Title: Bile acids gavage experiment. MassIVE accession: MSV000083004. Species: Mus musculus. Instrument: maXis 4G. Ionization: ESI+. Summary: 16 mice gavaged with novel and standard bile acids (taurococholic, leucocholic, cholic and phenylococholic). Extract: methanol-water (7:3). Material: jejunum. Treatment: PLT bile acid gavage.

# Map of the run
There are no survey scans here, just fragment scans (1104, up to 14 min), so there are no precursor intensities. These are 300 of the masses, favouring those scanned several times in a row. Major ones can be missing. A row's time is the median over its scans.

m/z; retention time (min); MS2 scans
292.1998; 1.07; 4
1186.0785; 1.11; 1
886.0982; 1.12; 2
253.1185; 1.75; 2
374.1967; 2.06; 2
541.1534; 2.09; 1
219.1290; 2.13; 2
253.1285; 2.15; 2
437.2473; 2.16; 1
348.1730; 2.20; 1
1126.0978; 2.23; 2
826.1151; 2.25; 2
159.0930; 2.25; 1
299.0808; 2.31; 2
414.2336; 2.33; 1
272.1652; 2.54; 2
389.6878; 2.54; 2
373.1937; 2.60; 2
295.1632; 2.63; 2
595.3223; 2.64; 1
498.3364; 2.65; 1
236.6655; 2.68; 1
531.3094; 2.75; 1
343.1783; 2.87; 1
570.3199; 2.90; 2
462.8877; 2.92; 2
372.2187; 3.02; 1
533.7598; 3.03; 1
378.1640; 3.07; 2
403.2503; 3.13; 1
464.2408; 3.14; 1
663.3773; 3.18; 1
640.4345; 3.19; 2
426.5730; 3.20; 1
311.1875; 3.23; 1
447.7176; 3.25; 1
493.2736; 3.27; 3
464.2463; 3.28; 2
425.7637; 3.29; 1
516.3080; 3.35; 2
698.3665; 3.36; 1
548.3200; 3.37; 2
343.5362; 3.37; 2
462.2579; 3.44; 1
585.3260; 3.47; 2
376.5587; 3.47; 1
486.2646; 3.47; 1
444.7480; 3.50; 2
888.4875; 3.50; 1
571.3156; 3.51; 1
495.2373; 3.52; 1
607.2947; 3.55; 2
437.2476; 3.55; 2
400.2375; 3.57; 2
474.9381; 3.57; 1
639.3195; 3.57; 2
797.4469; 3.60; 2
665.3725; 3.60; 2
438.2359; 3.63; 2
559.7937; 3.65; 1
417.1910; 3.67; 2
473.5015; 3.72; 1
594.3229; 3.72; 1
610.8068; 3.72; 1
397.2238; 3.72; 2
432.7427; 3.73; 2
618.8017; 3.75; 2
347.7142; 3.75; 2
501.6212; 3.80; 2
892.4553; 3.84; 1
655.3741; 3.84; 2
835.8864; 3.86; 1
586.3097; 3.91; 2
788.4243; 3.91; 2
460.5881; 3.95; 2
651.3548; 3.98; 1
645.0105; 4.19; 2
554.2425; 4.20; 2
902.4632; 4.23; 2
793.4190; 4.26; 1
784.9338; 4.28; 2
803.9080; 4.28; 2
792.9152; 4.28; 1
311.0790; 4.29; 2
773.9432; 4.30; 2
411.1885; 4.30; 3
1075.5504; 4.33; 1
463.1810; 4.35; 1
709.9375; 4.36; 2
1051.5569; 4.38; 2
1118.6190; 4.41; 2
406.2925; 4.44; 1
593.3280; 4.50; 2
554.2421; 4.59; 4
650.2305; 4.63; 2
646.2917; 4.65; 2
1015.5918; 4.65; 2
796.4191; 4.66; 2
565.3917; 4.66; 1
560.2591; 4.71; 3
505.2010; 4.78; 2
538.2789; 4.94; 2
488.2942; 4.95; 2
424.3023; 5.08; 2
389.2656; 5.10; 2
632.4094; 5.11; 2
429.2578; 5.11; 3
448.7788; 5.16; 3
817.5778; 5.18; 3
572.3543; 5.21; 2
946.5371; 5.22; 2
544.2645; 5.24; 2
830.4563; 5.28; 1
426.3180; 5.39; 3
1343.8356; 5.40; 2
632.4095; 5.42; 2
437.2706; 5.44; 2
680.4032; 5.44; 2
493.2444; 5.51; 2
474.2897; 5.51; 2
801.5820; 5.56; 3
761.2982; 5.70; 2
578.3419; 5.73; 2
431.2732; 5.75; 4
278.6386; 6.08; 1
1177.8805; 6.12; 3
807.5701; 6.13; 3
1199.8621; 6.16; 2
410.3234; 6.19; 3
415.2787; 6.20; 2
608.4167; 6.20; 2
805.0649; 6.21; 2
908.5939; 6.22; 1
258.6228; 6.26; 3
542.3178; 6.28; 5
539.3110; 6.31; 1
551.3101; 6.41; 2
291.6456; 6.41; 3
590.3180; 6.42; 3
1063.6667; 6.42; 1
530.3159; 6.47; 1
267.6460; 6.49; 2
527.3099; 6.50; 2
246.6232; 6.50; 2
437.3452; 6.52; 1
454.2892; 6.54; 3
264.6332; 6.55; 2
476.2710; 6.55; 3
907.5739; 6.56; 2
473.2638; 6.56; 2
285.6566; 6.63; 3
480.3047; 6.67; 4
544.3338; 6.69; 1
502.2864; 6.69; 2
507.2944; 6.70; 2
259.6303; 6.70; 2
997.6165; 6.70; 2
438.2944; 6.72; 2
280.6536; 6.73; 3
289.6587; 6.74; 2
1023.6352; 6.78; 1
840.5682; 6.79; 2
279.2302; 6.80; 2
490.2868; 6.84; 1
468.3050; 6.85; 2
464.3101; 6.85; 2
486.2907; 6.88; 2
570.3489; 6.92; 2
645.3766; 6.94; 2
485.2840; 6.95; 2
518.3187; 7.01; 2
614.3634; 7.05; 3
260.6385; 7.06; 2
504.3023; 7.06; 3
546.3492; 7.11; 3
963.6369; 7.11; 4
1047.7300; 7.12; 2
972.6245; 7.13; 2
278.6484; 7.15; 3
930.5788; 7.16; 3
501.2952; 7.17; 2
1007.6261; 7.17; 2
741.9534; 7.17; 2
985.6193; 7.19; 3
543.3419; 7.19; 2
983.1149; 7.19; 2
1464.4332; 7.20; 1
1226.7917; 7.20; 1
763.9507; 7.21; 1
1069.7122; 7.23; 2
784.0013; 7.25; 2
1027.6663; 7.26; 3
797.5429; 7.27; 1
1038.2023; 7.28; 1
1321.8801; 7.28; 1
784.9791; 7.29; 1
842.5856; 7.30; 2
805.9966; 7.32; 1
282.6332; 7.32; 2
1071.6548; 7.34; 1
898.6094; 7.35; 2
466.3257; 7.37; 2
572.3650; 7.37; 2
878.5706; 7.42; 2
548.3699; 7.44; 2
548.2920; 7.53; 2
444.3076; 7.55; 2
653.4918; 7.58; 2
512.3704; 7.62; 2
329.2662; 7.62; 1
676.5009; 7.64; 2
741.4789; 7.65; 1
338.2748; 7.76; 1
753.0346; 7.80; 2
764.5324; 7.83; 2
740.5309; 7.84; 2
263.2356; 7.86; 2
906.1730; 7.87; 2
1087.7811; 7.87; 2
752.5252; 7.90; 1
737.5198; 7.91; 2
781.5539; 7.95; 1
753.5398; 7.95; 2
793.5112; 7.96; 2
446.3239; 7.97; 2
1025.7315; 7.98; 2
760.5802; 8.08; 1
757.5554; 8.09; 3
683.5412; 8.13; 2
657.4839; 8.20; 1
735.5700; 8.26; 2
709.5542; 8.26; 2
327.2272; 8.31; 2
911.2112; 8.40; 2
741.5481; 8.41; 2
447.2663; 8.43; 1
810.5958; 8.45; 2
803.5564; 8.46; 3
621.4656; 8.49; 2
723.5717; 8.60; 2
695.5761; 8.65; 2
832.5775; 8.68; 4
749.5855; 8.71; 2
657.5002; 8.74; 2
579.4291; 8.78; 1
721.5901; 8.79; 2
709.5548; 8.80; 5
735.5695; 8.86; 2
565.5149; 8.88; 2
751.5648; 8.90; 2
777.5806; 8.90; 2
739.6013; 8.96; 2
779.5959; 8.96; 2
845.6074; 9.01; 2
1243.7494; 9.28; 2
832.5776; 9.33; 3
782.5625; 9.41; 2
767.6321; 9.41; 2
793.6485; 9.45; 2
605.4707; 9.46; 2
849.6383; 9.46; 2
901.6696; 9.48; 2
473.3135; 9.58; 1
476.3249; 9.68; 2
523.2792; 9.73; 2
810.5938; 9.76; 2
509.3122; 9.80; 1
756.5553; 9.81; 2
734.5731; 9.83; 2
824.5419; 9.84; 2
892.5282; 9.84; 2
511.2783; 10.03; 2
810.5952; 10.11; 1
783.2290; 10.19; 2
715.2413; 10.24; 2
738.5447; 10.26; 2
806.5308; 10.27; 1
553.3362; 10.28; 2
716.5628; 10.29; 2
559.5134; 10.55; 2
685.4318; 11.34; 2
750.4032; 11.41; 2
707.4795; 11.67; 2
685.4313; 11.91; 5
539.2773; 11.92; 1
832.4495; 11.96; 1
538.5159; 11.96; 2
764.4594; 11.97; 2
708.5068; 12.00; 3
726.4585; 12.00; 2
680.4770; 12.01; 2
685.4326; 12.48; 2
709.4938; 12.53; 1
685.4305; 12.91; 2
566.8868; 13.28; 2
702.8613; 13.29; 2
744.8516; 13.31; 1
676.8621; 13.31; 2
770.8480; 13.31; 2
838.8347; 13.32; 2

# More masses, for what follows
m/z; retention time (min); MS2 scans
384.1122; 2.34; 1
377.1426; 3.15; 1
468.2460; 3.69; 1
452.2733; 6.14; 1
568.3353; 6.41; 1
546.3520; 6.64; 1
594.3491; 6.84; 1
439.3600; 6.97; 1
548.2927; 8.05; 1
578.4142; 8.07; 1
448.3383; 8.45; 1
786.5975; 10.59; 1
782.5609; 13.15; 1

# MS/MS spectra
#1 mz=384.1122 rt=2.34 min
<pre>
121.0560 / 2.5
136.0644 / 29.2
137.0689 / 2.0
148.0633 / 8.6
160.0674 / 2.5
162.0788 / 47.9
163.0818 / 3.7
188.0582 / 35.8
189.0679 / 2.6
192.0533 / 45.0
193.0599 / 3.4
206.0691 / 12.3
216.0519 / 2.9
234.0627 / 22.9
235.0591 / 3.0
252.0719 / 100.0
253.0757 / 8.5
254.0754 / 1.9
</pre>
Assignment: [M+H]+ of S-N6-succinyladenosine (C14H17N5O8); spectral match. O=C(O)CC(Nc1ncnc2c1ncn2C1OC(CO)C(O)C1O)C(=O)O.
Peaks:
- 136.0644 C7H8N2O+•
- 148.0633 C6H6N5+
- 162.0788 C7H8N5+
- 188.0582 C8H6N5O+ (C6H12O7 lost)
- 192.0533 C7H6N5O2+ (C7H12O6 lost)
- 206.0691 C8H8N5O2+ (C6H10O6 lost)
- 252.0719 C8H14NO8+ (C6H4N4 lost)

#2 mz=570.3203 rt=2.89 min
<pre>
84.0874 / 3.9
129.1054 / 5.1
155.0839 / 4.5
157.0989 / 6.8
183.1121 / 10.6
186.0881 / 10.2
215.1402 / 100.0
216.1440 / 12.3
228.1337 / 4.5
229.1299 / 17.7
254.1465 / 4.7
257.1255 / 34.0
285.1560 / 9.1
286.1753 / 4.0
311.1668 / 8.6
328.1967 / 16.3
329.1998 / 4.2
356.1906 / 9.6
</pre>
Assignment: Likely formula C25H43N7O8 ([M+H]+, ion C25H44N7O8+).
Peaks:
- 183.1121 C7H13N5O+•
- 186.0881 C7H12N3O3+
- 215.1402 C10H19N2O3+
- 229.1299 C9H17N4O3+
- 254.1465 C7H20N5O5+
- 257.1255 C10H17N4O4+
- 311.1668 C20H23O3+
- 356.1906 C10H26N7O7+

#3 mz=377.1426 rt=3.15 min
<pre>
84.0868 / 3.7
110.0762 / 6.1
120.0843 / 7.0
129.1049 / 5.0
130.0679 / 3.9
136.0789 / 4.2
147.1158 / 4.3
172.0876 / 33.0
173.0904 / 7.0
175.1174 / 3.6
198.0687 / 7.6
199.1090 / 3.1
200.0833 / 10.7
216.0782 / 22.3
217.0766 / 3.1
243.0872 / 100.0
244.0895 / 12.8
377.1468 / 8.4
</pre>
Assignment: C17H20N4O6, seen as [M+H]+; assigned to Riboflavin, Cc1cc2nc3c(=O)[nH]c(=O)nc-3n(CC(O)C(O)C(O)CO)c2cc1C.
Peaks:
- 172.0876 C10H10N3+
- 200.0833 C11H10N3O+ (C6H11NO5 lost)
- 216.0782 C11H10N3O2+ (C6H11NO4 lost)
- 243.0872 C11H15O6+ (C6H6N4 lost)
- 377.1468 C17H21N4O6+ (precursor)
Ranked candidates for C17H20N4O6 [M+H]+:
- Riboflavin, Cc1cc2nc3c(=O)[nH]c(=O)nc-3n(CC(O)C(O)C(O)CO)c2cc1C 0.91
- other 0.09

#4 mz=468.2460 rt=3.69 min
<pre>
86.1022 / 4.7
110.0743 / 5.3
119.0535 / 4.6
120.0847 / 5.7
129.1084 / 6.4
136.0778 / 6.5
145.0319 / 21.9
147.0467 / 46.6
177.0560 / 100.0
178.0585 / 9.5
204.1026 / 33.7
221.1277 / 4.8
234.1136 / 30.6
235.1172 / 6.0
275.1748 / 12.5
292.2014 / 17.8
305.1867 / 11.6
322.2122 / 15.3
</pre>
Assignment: Tentatively COc1cc(C=CC(=O)NCCCCN(CCCN)C(=O)C=Cc2ccc(O)cc2)ccc1O or a related isomer (C26H33N3O5, [M+H]+).
Peaks:
- 177.0560 C10H9O3+
- 204.1026 C12H14NO2+
- 234.1136 C13H16NO3+
- 305.1867 C17H25N2O3+ (C9H9NO2 lost)
Ranked candidates for C26H33N3O5 [M+H]+:
- COc1cc(C=CC(=O)NCCCCN(CCCN)C(=O)C=Cc2ccc(O)cc2)ccc1O 0.12
- COc1cc(C=CC(=O)NCCCCNCCCNC(=O)C=Cc2ccc(O)cc2)ccc1O 0.11
- COc1cc(C=CC(=O)N(CCCCN)CCCNC(=O)C=Cc2ccc(O)cc2)ccc1O 0.10
- COc1cc(C=CC(=O)NCCCNCCCCNC(=O)C=Cc2ccc(O)cc2)ccc1O 0.05
- other 0.62

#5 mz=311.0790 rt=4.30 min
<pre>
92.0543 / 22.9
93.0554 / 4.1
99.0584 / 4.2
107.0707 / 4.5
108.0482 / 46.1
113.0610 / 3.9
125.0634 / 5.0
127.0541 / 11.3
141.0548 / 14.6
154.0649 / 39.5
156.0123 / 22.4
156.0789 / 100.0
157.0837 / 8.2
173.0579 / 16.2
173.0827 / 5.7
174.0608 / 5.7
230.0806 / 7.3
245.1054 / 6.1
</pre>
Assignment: Tentative: Sulfadimethoxine (C12H14N4O4S, [M+H]+), c1(NS(=O)(=O)c2ccc(N)cc2)cc(OC)nc(OC)n1, or a close isomer. The spectrum does not separate it from Sulfadoxine (COc1ncnc(NS(=O)(=O)c2ccc(N)cc2)c1OC).
Peaks:
- 92.0543 C3H10NS+
- 108.0482 C3H10NOS+
- 127.0541 C10H7+ (C2H8N4O4S lost)
- 141.0548 C7H9O3+ (C5H6N4OS lost)
- 156.0123 C6H6NO2S+ (C6H9N3O2 lost)
- 245.1054 C12H13N4O2+ (H2O2S lost)

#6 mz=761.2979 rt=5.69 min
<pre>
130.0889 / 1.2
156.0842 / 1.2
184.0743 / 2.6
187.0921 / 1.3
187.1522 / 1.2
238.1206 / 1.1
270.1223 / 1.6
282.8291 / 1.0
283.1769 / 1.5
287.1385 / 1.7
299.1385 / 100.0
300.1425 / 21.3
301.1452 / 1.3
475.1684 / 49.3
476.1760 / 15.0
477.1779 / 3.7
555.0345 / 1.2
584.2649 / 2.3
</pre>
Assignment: Tentatively Bilirubin glucuronide, C=CC1=C(C)C(=Cc2[nH]c(Cc3[nH]c(C=C4NC(=O)C(C)=C4C=C)c(C)c3CCC(=O)O)c(CCC(=O)OC3OC(C(=O)O)C(O)C(O)C3O)c2C)NC1=O or a related isomer (C39H44N4O12, [M+H]+).
Peaks:
- 299.1385 C14H21NO6+•
Ranked candidates for C39H44N4O12 [M+H]+:
- Bilirubin glucuronide, C=CC1=C(C)C(=Cc2[nH]c(Cc3[nH]c(C=C4NC(=O)C(C)=C4C=C)c(C)c3CCC(=O)O)c(CCC(=O)OC3OC(C(=O)O)C(O)C(O)C3O)c2C)NC1=O 0.23
- mono(glucosyluronic acid)bilirubin, C=CC1=C(C)C(=Cc2[nH]c(Cc3[nH]c(C=C4NC(=O)C(C)=C4C=C)c(C)c3CCC(=O)OC3OC(C(=O)O)C(O)C(O)C3O)c(CCC(=O)O)c2C)NC1=O 0.21
- C=CC1=C(C)C(=Cc2[nH]c(Cc3[nH]c(C=C4NC(=O)C(C)=C4C=C)c(C)c3CCC(=O)O)c(CCC(=O)OC3C(O)C(O)OC(C(=O)O)C3O)c2C)NC1=O 0.03
- C=CC1=C(C)C(=Cc2[nH]c(Cc3[nH]c(C=C4NC(=O)C(C)=C4C=C)c(C)c3CCC(=O)O)c(CCC(=O)OC3C(O)OC(C(=O)O)C(O)C3O)c2C)NC1=O 0.03
- other 0.50

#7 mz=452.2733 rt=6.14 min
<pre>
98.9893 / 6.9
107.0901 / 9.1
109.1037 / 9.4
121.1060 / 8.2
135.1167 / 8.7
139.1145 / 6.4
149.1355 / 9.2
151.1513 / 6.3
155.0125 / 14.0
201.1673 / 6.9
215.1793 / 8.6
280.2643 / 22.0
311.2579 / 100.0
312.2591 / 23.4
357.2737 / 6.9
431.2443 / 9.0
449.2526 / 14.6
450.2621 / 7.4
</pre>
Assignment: Fragments are those of a lysophosphatidylethanolamine. Mass fits LPE 16:1, C21H42NO7P, as [M+H]+. The chain is known only by its carbons and double bonds.
Peaks:
- 135.1167 C10H15+
- 280.2643 C18H34NO+ (C3H9O6P lost)

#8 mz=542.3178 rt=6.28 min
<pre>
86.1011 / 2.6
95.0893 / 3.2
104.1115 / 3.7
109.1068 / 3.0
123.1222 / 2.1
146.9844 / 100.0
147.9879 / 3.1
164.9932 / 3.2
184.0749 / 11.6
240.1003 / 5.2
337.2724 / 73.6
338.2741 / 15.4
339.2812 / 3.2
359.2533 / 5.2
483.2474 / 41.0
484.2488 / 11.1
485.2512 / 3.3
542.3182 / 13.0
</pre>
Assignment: Likely formula C26H50NO7P ([M+Na]+, ion C26H50NNaO7P+). Likely class: Glycerophospholipids.
Peaks:
- 146.9844 C4H4O4P+
- 337.2724 C19H38NaO3+
- 542.3182 C26H50NNaO7P+ (precursor)

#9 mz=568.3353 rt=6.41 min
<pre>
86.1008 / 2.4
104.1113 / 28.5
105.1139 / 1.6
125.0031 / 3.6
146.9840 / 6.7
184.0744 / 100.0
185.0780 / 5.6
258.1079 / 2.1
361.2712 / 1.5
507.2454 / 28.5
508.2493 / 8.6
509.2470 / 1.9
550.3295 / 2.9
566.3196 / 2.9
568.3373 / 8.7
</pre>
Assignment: A weak lead: LPC 22:6, C30H50NO7P, [M+H]+. This scan alone may not settle the call.
Peaks:
- 146.9840 C4H4O4P+
- 184.0744 C5H15NO4P+
- 568.3373 C30H51NO7P+ (precursor)

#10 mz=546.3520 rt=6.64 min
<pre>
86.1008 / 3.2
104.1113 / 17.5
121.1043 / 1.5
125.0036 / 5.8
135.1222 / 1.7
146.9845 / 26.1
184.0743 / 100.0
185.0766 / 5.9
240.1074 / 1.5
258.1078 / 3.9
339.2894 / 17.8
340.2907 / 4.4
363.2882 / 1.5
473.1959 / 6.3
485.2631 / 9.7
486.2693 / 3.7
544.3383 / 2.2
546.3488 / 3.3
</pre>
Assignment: Probably LPC 20:3, C28H52NO7P, as [M+H]+.
Peaks:
- 146.9845 C4H4O4P+
- 184.0743 C5H15NO4P+

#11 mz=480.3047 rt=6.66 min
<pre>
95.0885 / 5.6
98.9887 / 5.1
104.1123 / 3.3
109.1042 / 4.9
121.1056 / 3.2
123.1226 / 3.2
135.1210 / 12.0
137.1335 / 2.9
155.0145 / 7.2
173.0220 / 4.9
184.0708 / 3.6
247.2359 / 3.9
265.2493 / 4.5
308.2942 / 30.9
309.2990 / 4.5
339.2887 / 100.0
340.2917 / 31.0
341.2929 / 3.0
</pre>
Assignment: [M+H]+ of LPE 18:1, C23H46NO7P (rule-based lipid annotation).
Peaks:
- 173.0220 C3H10O6P+

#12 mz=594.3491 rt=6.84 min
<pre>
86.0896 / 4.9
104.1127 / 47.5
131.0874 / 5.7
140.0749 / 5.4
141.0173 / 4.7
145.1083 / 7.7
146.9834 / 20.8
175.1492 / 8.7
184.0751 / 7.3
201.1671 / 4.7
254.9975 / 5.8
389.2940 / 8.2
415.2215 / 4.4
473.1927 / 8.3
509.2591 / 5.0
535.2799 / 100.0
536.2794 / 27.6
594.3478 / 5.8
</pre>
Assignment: A weak lead: LPC 22:4, C30H54NO7P, [M+Na]+.
Peaks:
- 141.0173 C4H6NaO4+
- 146.9834 C2H5NaO4P+
- 175.1492 C13H19+
- 535.2799 C27H45NaO7P+ (C3H9N lost)
- 536.2794 C26H44NNaO7P+ (C4H10 lost)

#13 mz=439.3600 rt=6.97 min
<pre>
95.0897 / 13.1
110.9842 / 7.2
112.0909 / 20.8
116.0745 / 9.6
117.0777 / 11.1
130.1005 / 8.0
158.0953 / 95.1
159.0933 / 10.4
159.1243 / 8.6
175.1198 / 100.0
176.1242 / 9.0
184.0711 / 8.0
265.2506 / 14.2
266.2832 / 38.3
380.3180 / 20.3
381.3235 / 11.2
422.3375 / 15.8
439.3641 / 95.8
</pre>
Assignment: A weak lead: FA 18:1 amide of arginine, C24H46N4O3, [M+H]+. This scan alone may not settle the call.
Peaks:
- 159.0933 C10H11N2+
- 159.1243 C6H15N4O+
- 175.1198 C6H15N4O2+
- 380.3180 C23H42NO3+ (CH5N3 lost)
- 381.3235 C21H41N4O2+ (C3H6O lost)
- 439.3641 C24H47N4O3+ (precursor)

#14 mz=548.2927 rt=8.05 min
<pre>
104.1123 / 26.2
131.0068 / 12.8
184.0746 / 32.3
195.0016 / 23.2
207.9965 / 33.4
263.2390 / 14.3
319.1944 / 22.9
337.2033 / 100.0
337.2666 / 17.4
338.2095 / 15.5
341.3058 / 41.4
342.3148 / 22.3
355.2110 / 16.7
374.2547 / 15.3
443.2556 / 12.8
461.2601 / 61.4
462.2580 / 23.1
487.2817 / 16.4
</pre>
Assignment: A weak lead: LPS 18:0, C24H48NO9P, [M+Na]+.
Peaks:
- 263.2390 C18H31O+
- 341.3058 C21H41O3+
- 342.3148 C22H41NNa+
- 355.2110 C17H32NaO6+ (C7H16NO3P lost)
- 374.2547 C19H36NO6+ (C5H12NaO3P lost)
- 443.2556 C21H41NaO6P+ (C3H7NO3 lost)
- 487.2817 C23H45NaO7P+ (CH3NO2 lost)

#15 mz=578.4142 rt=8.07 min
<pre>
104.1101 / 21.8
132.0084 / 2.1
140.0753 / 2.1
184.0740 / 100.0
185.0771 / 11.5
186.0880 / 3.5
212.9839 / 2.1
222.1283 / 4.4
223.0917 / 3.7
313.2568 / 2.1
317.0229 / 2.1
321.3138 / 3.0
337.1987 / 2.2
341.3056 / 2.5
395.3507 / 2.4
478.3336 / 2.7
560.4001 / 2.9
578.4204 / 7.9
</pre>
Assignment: Probably LPC 22:1, C30H60NO7P, as [M+H]+.
Peaks:
- 184.0740 C5H15NO4P+
- 222.1283 C16H16N+
- 578.4204 C30H61NO7P+ (precursor)

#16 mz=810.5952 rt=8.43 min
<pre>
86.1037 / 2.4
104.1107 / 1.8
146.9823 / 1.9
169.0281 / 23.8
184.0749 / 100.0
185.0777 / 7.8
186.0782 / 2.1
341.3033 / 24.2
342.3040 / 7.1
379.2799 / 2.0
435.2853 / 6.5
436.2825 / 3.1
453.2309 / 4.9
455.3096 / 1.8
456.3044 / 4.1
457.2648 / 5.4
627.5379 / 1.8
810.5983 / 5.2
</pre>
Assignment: PC 38:4, C46H84NO8P, [M+H]+; phosphatidylcholine by its class-specific fragments.
Peaks:
- 184.0749 C5H15NO4P+

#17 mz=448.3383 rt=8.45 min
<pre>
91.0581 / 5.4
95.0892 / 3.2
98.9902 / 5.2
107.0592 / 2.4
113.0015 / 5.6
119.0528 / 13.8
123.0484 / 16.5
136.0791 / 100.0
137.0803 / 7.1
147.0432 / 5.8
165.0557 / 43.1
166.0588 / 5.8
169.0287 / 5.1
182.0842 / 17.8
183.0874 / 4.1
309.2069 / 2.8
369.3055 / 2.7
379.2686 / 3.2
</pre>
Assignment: C27H45NO4, [M+H]+, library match (level 2). SMILES CCCCCCCCCCCCCCCCCC(=O)NC(Cc1ccc(O)cc1)C(=O)O The spectrum does not place double bonds or branches.
Peaks:
- 165.0557 C9H9O3+

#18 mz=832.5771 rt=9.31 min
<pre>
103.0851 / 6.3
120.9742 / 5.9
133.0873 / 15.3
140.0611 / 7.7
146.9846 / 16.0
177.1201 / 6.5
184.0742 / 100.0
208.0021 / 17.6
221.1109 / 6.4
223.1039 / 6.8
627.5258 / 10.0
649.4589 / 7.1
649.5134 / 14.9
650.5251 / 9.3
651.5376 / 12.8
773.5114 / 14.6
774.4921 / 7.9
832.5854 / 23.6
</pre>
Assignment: Lipid PC 40:7 (C48H82NO8P, [M+H]+); chains and positions are not fixed.
Peaks:
- 146.9846 C4H4O4P+
- 184.0742 C5H15NO4P+
- 208.0021 C5H7NO6P+
- 627.5258 C40H69NO4+•
- 832.5854 C48H83NO8P+ (precursor)

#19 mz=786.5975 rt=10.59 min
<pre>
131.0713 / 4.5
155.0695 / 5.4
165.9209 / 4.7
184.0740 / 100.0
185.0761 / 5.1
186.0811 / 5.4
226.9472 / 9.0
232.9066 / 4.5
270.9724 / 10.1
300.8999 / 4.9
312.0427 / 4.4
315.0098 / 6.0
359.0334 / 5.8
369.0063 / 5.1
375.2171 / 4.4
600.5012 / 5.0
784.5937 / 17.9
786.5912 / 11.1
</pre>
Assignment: Level 3: PC 36:2 | C44H84NO8P | [M+H]+.
Peaks:
- 131.0713 C6H11O3+
- 184.0740 C5H15NO4P+

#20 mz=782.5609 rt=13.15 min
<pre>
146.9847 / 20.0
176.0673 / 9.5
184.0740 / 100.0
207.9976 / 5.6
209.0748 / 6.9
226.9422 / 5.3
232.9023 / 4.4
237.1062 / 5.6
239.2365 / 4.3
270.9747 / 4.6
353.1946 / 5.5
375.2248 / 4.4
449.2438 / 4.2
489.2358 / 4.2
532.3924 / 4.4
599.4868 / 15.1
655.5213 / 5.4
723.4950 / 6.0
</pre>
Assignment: A weak lead: PC 36:4, C44H80NO8P, [M+H]+.
Peaks:
- 146.9847 C4H4O4P+
- 184.0740 C5H15NO4P+
- 532.3924 C32H55NO3P+
- 599.4868 C42H63O2+

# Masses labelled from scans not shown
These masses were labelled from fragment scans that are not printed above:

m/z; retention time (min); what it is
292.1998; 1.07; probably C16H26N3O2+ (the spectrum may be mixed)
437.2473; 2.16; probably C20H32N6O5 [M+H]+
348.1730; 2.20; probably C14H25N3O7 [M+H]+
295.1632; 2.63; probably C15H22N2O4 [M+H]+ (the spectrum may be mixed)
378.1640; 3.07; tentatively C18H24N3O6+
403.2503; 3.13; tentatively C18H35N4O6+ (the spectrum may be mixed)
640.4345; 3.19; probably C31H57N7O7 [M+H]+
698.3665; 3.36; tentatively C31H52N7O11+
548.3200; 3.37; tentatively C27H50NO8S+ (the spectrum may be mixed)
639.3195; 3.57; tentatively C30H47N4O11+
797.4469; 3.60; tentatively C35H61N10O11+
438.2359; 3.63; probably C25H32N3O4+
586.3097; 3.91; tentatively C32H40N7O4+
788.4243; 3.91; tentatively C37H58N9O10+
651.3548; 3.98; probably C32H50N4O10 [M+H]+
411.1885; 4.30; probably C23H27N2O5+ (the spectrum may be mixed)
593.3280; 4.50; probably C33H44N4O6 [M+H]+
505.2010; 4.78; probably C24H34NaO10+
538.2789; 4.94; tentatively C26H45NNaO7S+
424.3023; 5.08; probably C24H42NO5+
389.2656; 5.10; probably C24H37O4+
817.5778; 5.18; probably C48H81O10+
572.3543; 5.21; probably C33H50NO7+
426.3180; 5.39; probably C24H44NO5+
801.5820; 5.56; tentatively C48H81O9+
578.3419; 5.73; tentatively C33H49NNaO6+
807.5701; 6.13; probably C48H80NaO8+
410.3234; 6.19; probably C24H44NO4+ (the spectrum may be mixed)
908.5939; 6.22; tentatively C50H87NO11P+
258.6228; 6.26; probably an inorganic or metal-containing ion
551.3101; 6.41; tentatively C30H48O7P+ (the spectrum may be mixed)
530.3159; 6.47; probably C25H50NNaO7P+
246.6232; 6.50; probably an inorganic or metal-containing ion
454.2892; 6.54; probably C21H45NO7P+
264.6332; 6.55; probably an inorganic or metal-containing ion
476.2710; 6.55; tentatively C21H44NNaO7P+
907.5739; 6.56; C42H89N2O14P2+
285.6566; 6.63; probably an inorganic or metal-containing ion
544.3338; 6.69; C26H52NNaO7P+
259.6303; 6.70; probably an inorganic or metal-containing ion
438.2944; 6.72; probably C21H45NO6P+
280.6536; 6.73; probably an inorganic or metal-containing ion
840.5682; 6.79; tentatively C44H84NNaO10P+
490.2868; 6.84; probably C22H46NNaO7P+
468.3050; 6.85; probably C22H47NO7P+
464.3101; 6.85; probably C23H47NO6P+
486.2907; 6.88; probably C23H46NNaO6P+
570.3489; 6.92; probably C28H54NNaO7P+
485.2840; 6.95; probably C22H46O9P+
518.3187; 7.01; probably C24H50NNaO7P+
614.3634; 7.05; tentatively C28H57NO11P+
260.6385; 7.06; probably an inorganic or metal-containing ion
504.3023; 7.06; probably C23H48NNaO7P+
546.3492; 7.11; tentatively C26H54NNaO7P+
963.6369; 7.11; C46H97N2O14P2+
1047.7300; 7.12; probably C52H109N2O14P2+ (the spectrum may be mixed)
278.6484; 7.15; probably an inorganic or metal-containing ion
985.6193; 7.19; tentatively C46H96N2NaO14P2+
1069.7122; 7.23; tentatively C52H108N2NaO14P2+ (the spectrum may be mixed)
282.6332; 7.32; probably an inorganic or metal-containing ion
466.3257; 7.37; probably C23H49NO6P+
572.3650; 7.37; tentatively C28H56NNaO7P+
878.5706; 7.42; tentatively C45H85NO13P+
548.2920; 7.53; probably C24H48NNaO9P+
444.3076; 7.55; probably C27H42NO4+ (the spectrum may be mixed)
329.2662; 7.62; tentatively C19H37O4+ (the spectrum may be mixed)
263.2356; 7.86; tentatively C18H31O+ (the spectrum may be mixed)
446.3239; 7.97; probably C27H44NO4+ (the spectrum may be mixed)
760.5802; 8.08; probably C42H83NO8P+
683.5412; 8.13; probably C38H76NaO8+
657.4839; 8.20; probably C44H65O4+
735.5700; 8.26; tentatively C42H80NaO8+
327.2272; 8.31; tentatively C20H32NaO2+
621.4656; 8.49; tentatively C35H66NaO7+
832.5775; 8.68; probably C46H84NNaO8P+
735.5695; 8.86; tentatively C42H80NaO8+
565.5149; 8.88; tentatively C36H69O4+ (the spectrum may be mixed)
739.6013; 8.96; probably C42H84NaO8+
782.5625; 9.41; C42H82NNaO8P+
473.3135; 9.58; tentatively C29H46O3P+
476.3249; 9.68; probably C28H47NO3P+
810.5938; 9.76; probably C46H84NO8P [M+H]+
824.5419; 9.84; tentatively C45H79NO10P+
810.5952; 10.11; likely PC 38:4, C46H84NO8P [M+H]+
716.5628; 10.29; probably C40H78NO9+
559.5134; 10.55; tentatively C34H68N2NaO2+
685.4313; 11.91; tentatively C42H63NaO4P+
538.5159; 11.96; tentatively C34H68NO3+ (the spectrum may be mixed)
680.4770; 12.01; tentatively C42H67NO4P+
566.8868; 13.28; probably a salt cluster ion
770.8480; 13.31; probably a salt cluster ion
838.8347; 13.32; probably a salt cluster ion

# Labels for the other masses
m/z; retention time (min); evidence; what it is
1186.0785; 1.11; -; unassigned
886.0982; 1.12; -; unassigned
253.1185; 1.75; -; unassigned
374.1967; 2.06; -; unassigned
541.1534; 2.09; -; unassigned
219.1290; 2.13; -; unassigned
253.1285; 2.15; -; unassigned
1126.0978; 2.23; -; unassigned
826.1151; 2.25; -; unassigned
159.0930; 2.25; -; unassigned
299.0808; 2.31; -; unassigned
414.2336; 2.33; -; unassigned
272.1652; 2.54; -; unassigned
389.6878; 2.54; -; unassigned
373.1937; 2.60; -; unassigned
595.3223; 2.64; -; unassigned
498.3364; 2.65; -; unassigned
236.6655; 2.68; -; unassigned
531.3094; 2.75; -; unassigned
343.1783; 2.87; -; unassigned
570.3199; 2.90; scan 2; probably C25H43N7O8 [M+H]+
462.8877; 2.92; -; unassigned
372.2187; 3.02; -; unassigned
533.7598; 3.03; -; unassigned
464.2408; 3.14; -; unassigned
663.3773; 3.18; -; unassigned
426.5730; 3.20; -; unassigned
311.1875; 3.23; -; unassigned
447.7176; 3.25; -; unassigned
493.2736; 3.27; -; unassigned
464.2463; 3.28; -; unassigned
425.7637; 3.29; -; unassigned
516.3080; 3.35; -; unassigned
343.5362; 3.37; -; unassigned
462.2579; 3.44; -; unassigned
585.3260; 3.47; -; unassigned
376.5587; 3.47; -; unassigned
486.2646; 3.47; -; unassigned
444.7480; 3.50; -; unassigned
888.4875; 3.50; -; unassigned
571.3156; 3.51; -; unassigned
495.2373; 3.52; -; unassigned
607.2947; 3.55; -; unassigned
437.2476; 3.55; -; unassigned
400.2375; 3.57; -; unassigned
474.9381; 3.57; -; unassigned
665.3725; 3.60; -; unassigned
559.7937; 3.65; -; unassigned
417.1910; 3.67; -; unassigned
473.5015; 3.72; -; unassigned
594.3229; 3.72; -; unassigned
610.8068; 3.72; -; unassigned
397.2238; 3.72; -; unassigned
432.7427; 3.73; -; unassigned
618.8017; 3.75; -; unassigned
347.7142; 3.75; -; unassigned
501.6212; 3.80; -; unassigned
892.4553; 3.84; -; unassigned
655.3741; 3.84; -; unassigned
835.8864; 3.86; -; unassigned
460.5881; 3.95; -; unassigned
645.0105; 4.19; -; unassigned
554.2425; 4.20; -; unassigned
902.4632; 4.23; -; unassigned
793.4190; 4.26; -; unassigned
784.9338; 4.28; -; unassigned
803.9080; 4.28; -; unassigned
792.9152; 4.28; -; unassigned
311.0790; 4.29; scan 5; tentatively Sulfadimethoxine or an isomer, C12H14N4O4S [M+H]+, often an added standard
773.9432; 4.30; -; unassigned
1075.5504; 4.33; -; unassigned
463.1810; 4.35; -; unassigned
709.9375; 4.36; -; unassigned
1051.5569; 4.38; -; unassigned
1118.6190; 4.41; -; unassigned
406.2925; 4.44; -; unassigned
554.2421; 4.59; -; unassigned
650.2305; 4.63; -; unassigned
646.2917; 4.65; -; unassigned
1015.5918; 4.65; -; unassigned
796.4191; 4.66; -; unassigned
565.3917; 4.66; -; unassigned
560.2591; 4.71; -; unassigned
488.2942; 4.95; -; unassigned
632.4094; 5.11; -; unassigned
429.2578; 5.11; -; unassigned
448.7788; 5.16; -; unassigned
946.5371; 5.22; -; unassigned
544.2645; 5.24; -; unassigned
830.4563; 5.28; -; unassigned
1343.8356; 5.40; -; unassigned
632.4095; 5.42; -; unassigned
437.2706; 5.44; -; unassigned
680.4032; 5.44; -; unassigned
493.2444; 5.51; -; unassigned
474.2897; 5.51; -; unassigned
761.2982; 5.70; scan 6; tentatively Bilirubin glucuronide or an isomer, C39H44N4O12 [M+H]+
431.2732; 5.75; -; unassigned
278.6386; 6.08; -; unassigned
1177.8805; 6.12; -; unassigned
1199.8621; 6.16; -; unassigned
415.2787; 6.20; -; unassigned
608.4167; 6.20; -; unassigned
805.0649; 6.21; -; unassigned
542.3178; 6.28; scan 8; probably C26H50NO7P [M+Na]+
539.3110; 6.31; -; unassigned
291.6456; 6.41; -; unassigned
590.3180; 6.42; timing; probably [M+Na]+ of the molecule that gives 568.3353 (tentatively LPC 22:6)
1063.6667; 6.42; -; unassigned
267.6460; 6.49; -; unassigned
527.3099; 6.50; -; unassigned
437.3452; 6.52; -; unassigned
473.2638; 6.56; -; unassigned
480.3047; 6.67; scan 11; LPE 18:1, C23H46NO7P [M+H]+
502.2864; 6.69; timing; probably [M+Na]+ of the molecule that gives 480.3047 (LPE 18:1)
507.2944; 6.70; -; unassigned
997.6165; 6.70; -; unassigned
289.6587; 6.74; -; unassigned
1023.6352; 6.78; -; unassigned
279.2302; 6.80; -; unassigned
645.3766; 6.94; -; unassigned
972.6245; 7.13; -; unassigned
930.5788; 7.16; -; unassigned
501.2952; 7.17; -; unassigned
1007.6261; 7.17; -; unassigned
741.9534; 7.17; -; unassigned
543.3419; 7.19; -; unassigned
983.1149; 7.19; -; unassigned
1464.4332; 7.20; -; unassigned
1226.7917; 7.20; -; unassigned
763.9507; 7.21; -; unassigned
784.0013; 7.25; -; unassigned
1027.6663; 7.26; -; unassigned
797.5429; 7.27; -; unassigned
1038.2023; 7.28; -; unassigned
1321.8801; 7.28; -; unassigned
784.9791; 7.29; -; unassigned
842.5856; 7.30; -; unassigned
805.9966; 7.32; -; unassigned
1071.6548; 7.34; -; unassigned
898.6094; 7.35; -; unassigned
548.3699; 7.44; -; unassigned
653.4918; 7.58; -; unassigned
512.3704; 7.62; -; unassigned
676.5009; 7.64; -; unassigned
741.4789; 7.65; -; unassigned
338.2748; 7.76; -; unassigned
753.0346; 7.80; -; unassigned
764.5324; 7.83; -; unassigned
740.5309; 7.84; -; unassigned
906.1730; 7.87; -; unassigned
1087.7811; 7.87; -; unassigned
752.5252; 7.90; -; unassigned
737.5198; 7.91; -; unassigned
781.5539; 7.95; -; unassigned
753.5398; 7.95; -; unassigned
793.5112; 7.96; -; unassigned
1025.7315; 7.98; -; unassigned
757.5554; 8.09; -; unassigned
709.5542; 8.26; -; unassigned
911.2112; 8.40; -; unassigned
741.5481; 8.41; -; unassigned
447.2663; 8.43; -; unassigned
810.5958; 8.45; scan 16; PC 38:4, C46H84NO8P [M+H]+
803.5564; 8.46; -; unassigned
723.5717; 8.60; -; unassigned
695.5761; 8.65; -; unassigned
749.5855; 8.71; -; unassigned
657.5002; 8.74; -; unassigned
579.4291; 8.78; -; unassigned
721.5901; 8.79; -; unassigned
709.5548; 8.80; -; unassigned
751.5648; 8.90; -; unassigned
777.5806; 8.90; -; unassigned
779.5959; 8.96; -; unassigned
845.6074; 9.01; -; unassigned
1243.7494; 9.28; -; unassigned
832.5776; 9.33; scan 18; PC 40:7, C48H82NO8P [M+H]+
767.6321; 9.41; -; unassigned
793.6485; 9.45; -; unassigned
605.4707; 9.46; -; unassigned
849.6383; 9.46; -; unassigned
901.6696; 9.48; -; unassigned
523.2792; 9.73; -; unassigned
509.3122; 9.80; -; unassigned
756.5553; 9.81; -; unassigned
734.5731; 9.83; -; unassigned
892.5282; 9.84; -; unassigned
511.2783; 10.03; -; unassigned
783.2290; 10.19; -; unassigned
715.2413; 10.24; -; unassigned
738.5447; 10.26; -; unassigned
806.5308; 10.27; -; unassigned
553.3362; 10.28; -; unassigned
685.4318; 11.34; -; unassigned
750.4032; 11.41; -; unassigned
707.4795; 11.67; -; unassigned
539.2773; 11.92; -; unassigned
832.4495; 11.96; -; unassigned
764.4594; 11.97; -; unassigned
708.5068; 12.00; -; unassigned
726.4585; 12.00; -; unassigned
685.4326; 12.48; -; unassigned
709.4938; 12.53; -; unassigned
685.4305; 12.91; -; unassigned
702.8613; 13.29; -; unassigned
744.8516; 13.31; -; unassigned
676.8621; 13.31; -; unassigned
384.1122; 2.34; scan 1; putatively S-N6-succinyladenosine, C14H17N5O8 [M+H]+
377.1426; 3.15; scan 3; Riboflavin, C17H20N4O6 [M+H]+
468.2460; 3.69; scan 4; tentatively COc1cc(C=CC(=O)NCCCCN(CCCN)C(=O)C=Cc2ccc(O)cc2)ccc1O or an isomer, C26H33N3O5 [M+H]+
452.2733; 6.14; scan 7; LPE 16:1, C21H42NO7P [M+H]+
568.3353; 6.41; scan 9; tentatively LPC 22:6, C30H50NO7P [M+H]+
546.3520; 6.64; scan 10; likely LPC 20:3, C28H52NO7P [M+H]+
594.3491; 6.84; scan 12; tentatively LPC 22:4, C30H54NO7P [M+Na]+
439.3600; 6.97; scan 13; tentatively FA 18:1 amide of arginine, C24H46N4O3 [M+H]+
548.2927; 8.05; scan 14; tentatively LPS 18:0, C24H48NO9P [M+Na]+
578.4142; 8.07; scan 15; likely LPC 22:1, C30H60NO7P [M+H]+
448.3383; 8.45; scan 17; putatively CCCCCCCCCCCCCCCCCC(=O)NC(Cc1ccc(O)cc1)C(=O)O or an isomer, C27H45NO4 [M+H]+
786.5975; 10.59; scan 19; PC 36:2, C44H84NO8P [M+H]+
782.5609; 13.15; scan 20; tentatively PC 36:4, C44H80NO8P [M+H]+

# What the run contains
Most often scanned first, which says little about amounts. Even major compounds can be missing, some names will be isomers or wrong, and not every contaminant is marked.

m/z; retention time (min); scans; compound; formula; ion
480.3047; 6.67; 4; LPE 18:1; C23H46NO7P; [M+H]+
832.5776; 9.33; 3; PC 40:7; C48H82NO8P; [M+H]+
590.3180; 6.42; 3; tentatively LPC 22:6; C30H50NO7P; probably [M+Na]+
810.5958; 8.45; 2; PC 38:4; C46H84NO8P; [M+H]+
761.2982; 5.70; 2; tentatively Bilirubin glucuronide or an isomer; C39H44N4O12; [M+H]+
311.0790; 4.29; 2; tentatively Sulfadimethoxine or an isomer, often an added standard; C12H14N4O4S; [M+H]+
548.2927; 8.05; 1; tentatively LPS 18:0; C24H48NO9P; [M+Na]+
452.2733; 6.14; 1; LPE 16:1; C21H42NO7P; [M+H]+
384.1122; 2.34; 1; putatively S-N6-succinyladenosine; C14H17N5O8; [M+H]+
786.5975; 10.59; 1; PC 36:2; C44H84NO8P; [M+H]+
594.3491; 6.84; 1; tentatively LPC 22:4; C30H54NO7P; [M+Na]+
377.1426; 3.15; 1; Riboflavin; C17H20N4O6; [M+H]+
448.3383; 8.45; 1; putatively CCCCCCCCCCCCCCCCCC(=O)NC(Cc1ccc(O)cc1)C(=O)O or an isomer; C27H45NO4; [M+H]+
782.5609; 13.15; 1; tentatively PC 36:4; C44H80NO8P; [M+H]+
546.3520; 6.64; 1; likely LPC 20:3; C28H52NO7P; [M+H]+
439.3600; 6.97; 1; tentatively FA 18:1 amide of arginine; C24H46N4O3; [M+H]+
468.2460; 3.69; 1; tentatively COc1cc(C=CC(=O)NCCCCN(CCCN)C(=O)C=Cc2ccc(O)cc2)ccc1O or an isomer; C26H33N3O5; [M+H]+
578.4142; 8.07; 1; likely LPC 22:1; C30H60NO7P; [M+H]+